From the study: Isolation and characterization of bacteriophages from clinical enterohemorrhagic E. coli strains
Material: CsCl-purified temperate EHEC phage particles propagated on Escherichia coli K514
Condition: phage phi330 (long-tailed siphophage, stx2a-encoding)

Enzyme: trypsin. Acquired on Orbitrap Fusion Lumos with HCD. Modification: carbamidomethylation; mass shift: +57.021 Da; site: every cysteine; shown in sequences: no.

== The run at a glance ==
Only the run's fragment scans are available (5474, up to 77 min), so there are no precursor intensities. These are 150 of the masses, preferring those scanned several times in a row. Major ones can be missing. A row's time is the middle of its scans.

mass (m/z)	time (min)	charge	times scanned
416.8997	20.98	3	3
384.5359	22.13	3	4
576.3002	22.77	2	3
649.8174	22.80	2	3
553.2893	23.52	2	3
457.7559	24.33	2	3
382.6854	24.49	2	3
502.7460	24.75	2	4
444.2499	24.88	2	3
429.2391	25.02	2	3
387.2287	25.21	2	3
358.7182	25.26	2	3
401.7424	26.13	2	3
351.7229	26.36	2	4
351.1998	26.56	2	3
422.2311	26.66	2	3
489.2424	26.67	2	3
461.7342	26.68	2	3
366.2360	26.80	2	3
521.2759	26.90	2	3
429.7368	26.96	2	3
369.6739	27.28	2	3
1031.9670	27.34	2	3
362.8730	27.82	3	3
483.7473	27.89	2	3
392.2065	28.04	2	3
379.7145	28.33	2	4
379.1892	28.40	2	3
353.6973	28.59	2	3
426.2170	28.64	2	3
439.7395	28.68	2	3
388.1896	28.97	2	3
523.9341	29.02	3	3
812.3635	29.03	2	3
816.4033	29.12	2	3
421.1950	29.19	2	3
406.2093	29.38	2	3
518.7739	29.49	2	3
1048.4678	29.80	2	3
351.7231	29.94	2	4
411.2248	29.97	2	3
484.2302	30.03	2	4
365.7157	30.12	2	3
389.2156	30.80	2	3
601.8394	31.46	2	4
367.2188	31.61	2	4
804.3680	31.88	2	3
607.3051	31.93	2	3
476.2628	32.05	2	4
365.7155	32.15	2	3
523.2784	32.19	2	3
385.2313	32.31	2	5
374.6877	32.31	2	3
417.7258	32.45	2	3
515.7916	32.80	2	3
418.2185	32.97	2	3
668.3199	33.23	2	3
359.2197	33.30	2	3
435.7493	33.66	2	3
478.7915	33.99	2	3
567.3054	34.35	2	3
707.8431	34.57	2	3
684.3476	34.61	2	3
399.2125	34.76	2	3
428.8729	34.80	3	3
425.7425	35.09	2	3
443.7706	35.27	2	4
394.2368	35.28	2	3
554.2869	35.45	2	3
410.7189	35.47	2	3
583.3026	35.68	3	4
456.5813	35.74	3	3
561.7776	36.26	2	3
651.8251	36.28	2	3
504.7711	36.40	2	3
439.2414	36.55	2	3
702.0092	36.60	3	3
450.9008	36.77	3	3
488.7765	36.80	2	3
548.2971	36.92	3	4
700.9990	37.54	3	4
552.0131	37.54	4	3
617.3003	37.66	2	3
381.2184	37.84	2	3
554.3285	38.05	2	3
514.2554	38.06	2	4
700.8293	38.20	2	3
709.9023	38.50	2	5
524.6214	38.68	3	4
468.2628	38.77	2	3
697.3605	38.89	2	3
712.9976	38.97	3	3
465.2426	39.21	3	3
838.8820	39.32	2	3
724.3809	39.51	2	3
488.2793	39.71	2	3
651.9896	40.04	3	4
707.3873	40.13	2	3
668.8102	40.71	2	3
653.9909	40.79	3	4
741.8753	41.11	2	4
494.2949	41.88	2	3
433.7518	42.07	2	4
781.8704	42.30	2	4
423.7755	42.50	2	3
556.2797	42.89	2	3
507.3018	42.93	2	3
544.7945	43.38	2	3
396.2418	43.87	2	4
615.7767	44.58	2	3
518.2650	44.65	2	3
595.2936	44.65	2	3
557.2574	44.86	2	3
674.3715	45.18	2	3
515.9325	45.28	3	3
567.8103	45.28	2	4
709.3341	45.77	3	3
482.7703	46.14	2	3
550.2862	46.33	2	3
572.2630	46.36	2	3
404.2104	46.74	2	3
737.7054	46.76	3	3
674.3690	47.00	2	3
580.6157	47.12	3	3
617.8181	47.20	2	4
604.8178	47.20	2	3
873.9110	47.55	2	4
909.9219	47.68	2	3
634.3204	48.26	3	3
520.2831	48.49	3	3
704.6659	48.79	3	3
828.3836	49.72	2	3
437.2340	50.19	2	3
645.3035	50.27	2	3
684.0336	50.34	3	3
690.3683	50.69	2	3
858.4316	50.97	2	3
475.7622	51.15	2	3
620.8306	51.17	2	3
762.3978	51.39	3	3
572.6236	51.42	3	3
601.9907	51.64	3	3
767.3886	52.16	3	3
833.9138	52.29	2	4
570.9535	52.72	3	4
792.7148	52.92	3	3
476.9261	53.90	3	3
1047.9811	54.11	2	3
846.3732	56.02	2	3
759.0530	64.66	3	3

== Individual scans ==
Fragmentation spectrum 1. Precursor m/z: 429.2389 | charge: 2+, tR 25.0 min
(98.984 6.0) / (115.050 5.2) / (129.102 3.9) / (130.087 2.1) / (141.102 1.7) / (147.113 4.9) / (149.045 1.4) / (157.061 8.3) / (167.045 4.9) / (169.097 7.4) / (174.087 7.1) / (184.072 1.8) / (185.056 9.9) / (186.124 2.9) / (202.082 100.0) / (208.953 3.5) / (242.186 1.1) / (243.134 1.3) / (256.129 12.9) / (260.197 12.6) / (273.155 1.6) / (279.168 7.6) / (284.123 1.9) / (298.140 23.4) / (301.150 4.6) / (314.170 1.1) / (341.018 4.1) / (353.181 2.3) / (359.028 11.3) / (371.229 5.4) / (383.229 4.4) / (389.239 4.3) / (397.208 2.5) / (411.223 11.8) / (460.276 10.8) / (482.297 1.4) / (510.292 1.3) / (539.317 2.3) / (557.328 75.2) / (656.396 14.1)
Assignments: y1-18 (129.102), y1-17 (130.087), internal-PA-28 (141.102), y1 (147.113), internal-PA (169.097), a2 (174.087), b2-18 (184.072), b2-17 (185.056), b2 (202.082), y2-18 (242.186), internal-EL (243.134), y2 (260.197), a3 (273.155), y5^2 (279.168), b3-17 (284.123), internal-PAE (298.140), b3 (301.150), internal-AEL (314.170), y3-18 (371.229), y3 (389.239), internal-VPAE (397.208), internal-PAEL (411.223), y4 (460.276), y5-18 (539.317), y5 (557.328), y6 (656.396)
Potential peptides:
  SNVPAELK	99%

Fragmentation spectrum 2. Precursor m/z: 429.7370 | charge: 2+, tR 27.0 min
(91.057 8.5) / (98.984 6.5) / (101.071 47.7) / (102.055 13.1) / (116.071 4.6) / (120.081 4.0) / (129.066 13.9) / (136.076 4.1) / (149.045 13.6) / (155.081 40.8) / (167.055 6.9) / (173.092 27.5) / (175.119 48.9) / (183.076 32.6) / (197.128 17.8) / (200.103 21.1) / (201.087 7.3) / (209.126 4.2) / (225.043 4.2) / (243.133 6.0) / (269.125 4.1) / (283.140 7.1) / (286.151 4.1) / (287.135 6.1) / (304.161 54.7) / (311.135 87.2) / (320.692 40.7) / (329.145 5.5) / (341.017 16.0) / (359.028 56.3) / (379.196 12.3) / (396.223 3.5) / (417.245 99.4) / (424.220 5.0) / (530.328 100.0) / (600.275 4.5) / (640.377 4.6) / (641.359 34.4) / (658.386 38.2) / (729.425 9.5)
Assignments: Q immonium (101.071), a1 (102.055), a2 (173.092), y1 (175.119), b2-18 (183.076), internal-AQ (200.103), b2 (201.087), internal-LE (243.133), y2-18 (286.151), y2-17 (287.135), y2 (304.161), b3-18 (311.135), y5-18^2 (320.692), b3 (329.145), y3 (417.245), b4-18 (424.220), y4 (530.328), y5-18 (640.377), y5-17 (641.359), y5 (658.386), y6 (729.425)
Potential peptides:
  EAQLLER	99%

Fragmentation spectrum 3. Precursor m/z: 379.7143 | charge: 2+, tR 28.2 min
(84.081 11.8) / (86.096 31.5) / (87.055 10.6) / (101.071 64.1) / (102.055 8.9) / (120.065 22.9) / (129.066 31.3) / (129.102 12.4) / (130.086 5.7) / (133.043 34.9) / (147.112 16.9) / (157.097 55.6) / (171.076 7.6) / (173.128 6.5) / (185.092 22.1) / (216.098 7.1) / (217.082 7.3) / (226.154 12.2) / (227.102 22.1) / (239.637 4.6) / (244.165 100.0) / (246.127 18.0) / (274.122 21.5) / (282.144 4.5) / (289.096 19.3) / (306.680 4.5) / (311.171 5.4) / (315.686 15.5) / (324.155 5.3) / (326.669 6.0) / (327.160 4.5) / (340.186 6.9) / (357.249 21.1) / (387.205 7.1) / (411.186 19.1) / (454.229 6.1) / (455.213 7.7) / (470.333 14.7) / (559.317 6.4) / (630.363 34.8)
Assignments: K-17 immonium (84.081), L/I immonium (86.096), a2 (101.071), b2 (129.066), y1-18 (129.102), y1-17 (130.086), C(cam) immonium (133.043), y1 (147.112), y2-18 (226.154), y2 (244.165), internal-CL-28 (246.127), internal-CL (274.122), b3 (289.096), y5^2 (315.686), y3 (357.249), internal-CLL (387.205), y4 (470.333), y5 (630.363)
Potential peptides:
  GACLLPK	95%

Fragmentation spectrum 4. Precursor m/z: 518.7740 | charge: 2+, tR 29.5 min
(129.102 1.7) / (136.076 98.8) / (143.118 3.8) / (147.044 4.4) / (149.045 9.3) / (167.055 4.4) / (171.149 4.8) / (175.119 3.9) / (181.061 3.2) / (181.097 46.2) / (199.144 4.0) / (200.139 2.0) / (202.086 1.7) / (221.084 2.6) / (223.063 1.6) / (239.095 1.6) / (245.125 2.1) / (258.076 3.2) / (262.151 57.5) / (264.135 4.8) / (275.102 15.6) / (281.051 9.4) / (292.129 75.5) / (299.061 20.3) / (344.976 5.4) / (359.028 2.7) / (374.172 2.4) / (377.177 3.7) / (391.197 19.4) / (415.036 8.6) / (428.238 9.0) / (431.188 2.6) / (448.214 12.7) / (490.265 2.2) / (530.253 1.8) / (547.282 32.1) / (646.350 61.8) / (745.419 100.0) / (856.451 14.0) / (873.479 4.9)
Assignments: Y immonium (136.076), internal-VV-28 (171.149), y1 (175.119), internal-VV (199.144), y2-17 (245.125), y2 (262.151), a2 (264.135), b2-17 (275.102), b2 (292.129), b3-17 (374.172), y3 (377.177), b3 (391.197), y8-18^2 (428.238), y4-17 (431.188), y4 (448.214), b4 (490.265), y5-17 (530.253), y5 (547.282), y6 (646.350), y7 (745.419), y8-17 (856.451), y8 (873.479)
Potential peptides:
  YQVVVADSR	99%

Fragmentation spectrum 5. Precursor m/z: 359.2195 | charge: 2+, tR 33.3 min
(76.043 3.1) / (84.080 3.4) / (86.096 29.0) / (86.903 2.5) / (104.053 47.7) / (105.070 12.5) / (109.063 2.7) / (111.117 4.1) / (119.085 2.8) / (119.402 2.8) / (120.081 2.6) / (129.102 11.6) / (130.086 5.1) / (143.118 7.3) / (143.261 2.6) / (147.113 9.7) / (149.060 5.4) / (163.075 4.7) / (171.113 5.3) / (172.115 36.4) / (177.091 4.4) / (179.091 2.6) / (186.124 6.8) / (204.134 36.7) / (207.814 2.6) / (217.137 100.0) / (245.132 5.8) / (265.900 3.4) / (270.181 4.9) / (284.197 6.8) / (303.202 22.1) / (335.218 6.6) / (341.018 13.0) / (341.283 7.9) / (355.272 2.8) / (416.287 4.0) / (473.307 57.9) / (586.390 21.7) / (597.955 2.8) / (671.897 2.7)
Assignments: K-17 immonium (84.080), L/I immonium (86.096), M immonium (104.053), y1-18 (129.102), y1-17 (130.086), internal-IG-28 (143.118), y1 (147.113), internal-IG (171.113), y2-18 (186.124), y2 (204.134), a2 (217.137), b2 (245.132), internal-GLV (270.181), internal-IGL (284.197), y3 (303.202), y4 (416.287), y5 (473.307), y6 (586.390)
Potential peptides:
  MIGLVGK	99%

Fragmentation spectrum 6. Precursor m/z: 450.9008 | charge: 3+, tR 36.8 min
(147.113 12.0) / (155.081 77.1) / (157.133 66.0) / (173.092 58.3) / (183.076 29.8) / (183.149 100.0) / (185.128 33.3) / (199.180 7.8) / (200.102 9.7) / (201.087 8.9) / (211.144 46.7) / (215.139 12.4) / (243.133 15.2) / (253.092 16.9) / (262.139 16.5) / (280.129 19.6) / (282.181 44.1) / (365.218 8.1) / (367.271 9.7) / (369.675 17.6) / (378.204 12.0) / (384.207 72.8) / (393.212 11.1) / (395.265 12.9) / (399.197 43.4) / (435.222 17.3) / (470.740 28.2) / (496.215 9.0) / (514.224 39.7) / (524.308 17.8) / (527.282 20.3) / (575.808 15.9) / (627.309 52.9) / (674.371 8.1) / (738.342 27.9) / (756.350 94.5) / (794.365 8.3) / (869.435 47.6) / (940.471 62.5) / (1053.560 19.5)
Assignments: y1 (147.113), internal-LA-28 (157.133), a2 (173.092), b2-18 (183.076), internal-PL-28 (183.149), internal-LA (185.128), y3^2 (200.102), b2 (201.087), internal-PL (211.144), internal-IE-28 (215.139), internal-IE (243.133), internal-DH (253.092), y2 (262.139), b3-18 (280.129), internal-APL (282.181), y6-18^2 (369.675), y10^3 (384.207), b4-18 (393.212), internal-PLAI (395.265), y3 (399.197), y7^2 (435.222), y8^2 (470.740), y4-18 (496.215), y4 (514.224), internal-PLAIE (524.308), y9^2 (527.282), y10^2 (575.808), y5 (627.309), y6-18 (738.342), y6 (756.350), y7 (869.435), y8 (940.471), y9 (1053.560)
Potential peptides:
  EAPLAIELDHDK	99%

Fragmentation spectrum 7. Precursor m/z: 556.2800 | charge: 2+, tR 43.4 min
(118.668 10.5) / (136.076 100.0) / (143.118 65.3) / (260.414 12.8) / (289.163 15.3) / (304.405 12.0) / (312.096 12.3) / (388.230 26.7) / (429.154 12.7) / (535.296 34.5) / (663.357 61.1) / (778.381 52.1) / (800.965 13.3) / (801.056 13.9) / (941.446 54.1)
Assignments: Y immonium (136.076), a2 (143.118), y2 (289.163), y3 (388.230), y4 (535.296), y5 (663.357), y6 (778.381), y7 (941.446)
Potential peptides:
  GIYDQFVNR	99%

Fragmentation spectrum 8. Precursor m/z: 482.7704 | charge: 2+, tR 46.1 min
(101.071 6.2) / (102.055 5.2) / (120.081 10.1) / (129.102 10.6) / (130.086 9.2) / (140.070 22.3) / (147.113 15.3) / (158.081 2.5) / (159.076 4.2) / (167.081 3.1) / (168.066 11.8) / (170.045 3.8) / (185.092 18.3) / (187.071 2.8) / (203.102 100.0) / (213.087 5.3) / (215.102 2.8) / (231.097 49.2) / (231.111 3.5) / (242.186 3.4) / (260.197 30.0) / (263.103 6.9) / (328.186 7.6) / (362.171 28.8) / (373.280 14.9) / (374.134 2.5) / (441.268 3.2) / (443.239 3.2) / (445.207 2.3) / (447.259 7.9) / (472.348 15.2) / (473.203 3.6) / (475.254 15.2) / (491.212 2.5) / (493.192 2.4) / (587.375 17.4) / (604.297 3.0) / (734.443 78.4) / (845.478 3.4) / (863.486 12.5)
Assignments: E immonium (102.055), F immonium (120.081), y1-18 (129.102), y1-17 (130.086), y1 (147.113), a2 (203.102), b2-18 (213.087), internal-DV (215.102), b2 (231.097), y2-18 (242.186), y2 (260.197), internal-FD (263.103), internal-DVI (328.186), internal-FDV (362.171), y3 (373.280), internal-DVIL (441.268), y4 (472.348), internal-FDVI (475.254), internal-EFDV (491.212), b4 (493.192), y5 (587.375), y6 (734.443), y7-18 (845.478), y7 (863.486)
Potential peptides:
  TEFDVILK	99%

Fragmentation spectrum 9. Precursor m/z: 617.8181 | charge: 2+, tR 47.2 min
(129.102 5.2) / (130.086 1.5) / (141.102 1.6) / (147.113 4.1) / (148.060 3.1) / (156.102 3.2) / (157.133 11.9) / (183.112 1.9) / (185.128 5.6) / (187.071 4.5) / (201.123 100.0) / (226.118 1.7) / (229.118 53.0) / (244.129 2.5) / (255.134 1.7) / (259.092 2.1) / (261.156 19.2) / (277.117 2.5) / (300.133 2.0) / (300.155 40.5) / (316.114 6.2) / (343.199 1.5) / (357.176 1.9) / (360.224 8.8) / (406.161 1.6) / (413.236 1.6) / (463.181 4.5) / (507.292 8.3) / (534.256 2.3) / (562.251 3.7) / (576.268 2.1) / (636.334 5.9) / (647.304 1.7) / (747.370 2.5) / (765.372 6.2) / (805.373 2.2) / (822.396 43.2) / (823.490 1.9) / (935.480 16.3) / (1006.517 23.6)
Assignments: y1-18 (129.102), y1-17 (130.086), y1 (147.113), internal-IA-28 (157.133), internal-IA (185.128), internal-GE (187.071), a2 (201.123), b2 (229.118), y2-17 (244.129), internal-EE (259.092), y2 (261.156), internal-EF (277.117), b3 (300.155), internal-GEE (316.114), y3-17 (343.199), y3 (360.224), internal-EEF (406.161), b4 (413.236), internal-GEEF (463.181), y4 (507.292), y5 (636.334), y6-18 (747.370), y6 (765.372), y7-17 (805.373), y7 (822.396), y8 (935.480), y9 (1006.517)
Potential peptides:
  DIALGEEFVNK	99%

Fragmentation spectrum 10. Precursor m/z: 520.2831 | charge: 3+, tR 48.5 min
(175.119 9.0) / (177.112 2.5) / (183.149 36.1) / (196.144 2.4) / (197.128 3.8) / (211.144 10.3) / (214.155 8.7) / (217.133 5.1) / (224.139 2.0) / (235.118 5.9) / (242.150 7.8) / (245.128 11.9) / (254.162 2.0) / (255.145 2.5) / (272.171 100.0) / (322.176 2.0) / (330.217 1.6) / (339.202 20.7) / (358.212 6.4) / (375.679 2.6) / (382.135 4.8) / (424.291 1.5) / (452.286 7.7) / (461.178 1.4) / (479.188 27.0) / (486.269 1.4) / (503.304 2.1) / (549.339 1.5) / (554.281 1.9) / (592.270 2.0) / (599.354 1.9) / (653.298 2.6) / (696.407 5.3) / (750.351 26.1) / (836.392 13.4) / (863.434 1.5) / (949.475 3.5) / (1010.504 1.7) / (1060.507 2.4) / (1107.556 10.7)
Assignments: y1 (175.119), a2 (183.149), b2 (211.144), internal-IQ-28 (214.155), internal-PF-28 (217.133), internal-PH (235.118), internal-IQ (242.150), internal-PF (245.128), y2-18 (254.162), y2-17 (255.145), y2 (272.171), b3-17 (322.176), b3 (339.202), internal-LPF (358.212), y6^2 (375.679), internal-HED (382.135), a4 (424.291), b4 (452.286), internal-PHED (479.188), internal-QLPF (486.269), b5 (549.339), y9^2 (554.281), y5 (653.298), b6 (696.407), y6 (750.351), y7 (863.434), y8 (1010.504), y9 (1107.556)
Potential peptides:
  PIQLPFIPHEDPR	99%

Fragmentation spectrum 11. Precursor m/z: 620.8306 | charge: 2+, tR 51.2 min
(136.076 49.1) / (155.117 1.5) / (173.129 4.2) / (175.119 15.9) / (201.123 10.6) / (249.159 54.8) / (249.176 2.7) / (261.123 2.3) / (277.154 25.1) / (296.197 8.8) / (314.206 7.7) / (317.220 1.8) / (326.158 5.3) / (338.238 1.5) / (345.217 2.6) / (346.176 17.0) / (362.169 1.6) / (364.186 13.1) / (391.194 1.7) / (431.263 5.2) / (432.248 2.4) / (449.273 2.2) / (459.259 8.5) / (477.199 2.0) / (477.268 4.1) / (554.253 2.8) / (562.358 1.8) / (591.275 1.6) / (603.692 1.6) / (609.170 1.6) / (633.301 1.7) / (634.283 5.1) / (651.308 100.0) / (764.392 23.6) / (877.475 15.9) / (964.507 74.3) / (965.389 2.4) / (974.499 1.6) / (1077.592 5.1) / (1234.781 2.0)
Assignments: Y immonium (136.076), internal-LS-28 (173.129), y1 (175.119), internal-LS (201.123), a2 (249.159), internal-PY (261.123), b2 (277.154), internal-LSL-18 (296.197), internal-LSL (314.206), y5^2 (326.158), b3-18 (346.176), internal-PYT (362.169), b3 (364.186), y3 (391.194), a4 (449.273), b4-18 (459.259), internal-PYTD (477.199), b4 (477.268), y4 (554.253), y5-18 (633.301), y5-17 (634.283), y5 (651.308), y6 (764.392), y7 (877.475), y8 (964.507), y9 (1077.592)
Potential peptides:
  YLSLLPYTDR	99%

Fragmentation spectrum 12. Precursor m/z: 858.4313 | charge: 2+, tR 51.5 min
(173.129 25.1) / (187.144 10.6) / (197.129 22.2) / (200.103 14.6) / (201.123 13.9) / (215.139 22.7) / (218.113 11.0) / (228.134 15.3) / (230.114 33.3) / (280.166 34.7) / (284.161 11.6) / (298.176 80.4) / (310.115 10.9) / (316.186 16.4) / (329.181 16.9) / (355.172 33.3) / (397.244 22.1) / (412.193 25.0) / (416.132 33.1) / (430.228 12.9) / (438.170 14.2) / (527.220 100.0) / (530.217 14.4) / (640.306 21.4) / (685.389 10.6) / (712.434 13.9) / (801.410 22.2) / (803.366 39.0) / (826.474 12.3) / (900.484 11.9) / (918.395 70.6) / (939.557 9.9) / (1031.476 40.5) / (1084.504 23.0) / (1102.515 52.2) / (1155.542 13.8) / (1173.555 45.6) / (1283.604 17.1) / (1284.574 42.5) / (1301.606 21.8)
Assignments: internal-TV-28 (173.129), a2 (187.144), b2-18 (197.129), y2-18 (200.103), internal-TV (201.123), b2 (215.139), y2 (218.113), internal-VQ (228.134), b3-18 (298.176), internal-N[Deamidated]GH (310.115), b3 (316.186), internal-TVQ (329.181), y3 (355.172), b4-18 (397.244), y4 (412.193), internal-TTVQ (430.228), internal-N[Deamidated]GHQ (438.170), y5 (527.220), y6 (640.306), b7 (685.389), y7 (803.366), y8 (918.395), y9 (1031.476), y10-18 (1084.504), y10 (1102.515), y11-18 (1155.542), y11 (1173.555), y12-18 (1283.604), y12-17 (1284.574), y12 (1301.606)
Potential peptides:
  ITTVQAAIDYIN[Deamidated]GHQA	99%

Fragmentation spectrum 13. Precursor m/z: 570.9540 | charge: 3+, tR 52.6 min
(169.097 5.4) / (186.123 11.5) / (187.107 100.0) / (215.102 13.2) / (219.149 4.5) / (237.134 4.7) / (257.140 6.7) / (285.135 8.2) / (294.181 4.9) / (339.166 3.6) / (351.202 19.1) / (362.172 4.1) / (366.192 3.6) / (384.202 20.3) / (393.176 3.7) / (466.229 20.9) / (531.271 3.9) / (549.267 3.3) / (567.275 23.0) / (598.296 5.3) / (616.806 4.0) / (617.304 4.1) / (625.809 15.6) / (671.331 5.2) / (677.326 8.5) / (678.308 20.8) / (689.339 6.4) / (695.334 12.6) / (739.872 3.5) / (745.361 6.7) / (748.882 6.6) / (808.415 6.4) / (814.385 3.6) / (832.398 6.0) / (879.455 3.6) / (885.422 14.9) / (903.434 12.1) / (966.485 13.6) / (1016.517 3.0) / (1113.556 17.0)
Assignments: a2 (187.107), b2 (215.102), internal-VH (237.134), internal-HF-28 (257.140), internal-HF (285.135), y2 (294.181), y6-18^2 (339.166), y3 (351.202), b3 (362.172), internal-FVH (384.202), y4 (466.229), internal-FVHF (531.271), y5-18 (549.267), y5 (567.275), b5 (598.296), y11-18^2 (616.806), y11-18^2 M+1 (617.304), y11^2 (625.809), y6-18 (677.326), y6-17 (678.308), y6 (695.334), y13-18^2 (739.872), b6 (745.361), y13^2 (748.882), y7 (808.415), b7-18 (814.385), b7 (832.398), y8 (879.455), b8-18 (885.422), b8 (903.434), y9 (966.485), b9 (1016.517), y10 (1113.556)
Potential peptides:
  DVFVHFSAIQTN[Deamidated]GFK	99%

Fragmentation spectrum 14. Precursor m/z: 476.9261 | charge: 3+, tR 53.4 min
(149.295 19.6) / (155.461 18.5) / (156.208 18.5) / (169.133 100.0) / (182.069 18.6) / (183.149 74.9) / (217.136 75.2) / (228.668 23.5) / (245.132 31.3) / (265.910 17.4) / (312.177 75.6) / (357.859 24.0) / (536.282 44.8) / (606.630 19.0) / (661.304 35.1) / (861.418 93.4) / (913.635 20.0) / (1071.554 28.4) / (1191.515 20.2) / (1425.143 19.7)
Assignments: a2 (217.136), b2 (245.132), y2 (312.177), y9^3 (357.859), y9^2 (536.282), y5 (661.304), y7 (861.418), y9 (1071.554)
Potential peptides:
  LMLPISLSFDHR	90%

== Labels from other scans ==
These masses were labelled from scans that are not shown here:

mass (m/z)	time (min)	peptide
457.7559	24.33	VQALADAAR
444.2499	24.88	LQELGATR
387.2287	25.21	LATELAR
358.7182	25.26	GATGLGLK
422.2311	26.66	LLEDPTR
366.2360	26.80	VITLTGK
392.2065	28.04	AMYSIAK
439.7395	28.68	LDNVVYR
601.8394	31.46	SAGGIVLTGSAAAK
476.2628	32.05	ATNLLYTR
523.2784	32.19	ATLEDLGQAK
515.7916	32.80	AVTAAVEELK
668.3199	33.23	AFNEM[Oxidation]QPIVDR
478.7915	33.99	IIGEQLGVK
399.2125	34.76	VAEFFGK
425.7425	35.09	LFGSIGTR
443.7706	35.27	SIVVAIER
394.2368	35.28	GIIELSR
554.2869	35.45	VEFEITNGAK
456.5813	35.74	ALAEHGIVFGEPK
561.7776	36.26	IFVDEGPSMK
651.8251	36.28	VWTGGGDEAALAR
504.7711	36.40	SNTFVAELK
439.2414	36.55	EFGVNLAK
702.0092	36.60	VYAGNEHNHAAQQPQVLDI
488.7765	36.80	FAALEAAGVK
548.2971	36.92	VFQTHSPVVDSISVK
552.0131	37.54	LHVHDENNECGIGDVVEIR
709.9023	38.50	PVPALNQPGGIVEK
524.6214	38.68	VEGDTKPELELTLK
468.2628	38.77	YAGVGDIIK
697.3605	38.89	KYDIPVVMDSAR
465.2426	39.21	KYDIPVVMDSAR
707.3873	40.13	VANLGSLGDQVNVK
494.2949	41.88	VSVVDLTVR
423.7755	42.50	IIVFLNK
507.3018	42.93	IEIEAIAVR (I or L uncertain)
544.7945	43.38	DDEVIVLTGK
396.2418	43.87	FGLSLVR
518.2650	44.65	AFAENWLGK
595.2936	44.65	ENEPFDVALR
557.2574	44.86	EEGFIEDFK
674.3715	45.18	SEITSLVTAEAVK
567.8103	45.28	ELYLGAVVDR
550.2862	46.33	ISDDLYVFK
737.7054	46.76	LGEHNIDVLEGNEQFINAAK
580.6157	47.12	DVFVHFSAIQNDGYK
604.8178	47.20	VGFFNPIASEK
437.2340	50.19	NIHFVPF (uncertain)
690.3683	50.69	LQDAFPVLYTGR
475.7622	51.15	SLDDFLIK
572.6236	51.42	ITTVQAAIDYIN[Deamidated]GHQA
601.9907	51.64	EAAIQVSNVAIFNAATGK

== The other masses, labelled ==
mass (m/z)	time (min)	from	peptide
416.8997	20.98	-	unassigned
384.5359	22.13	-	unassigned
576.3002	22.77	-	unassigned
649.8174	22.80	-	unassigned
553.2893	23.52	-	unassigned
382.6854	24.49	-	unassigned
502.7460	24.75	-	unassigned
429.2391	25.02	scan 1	SNVPAELK
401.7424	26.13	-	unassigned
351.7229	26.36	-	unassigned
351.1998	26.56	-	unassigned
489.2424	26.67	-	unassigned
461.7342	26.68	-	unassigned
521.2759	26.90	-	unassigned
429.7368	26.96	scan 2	EAQLLER
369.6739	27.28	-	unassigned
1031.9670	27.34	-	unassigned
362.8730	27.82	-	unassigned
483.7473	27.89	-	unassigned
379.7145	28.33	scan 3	GACLLPK
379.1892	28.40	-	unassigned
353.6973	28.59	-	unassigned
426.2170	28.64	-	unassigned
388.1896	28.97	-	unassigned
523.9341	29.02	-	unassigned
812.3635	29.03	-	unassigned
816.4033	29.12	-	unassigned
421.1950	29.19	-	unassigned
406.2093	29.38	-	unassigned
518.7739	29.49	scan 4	YQVVVADSR
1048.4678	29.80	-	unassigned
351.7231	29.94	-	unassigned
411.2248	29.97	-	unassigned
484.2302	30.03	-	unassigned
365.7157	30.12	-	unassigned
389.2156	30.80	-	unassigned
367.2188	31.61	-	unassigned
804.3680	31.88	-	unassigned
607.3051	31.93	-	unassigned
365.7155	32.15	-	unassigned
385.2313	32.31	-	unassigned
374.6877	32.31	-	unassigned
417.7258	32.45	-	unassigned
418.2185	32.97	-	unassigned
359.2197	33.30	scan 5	MIGLVGK
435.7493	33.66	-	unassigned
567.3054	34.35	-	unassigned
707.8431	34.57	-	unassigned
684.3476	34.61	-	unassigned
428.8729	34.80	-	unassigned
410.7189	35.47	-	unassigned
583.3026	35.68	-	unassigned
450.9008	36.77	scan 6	EAPLAIELDHDK
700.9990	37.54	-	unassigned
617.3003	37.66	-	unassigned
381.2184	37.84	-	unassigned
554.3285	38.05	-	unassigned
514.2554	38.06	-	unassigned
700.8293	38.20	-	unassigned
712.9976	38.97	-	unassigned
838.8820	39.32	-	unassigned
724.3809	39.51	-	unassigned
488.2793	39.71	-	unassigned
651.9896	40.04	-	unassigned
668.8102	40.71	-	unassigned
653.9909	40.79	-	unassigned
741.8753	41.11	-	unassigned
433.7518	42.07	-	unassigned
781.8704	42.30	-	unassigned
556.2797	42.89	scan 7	GIYDQFVNR
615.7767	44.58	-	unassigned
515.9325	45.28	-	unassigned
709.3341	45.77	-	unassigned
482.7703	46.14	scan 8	TEFDVILK
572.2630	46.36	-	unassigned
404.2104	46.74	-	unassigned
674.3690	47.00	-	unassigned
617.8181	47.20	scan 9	DIALGEEFVNK
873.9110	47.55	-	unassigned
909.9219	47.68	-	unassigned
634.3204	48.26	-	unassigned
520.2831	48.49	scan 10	PIQLPFIPHEDPR
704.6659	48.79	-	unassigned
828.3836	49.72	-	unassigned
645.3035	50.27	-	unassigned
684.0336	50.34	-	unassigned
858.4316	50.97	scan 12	ITTVQAAIDYIN[Deamidated]GHQA
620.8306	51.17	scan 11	YLSLLPYTDR
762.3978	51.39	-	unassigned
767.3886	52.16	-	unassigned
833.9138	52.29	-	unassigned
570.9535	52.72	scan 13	DVFVHFSAIQTN[Deamidated]GFK
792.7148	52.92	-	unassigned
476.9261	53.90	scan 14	LMLPISLSFDHR
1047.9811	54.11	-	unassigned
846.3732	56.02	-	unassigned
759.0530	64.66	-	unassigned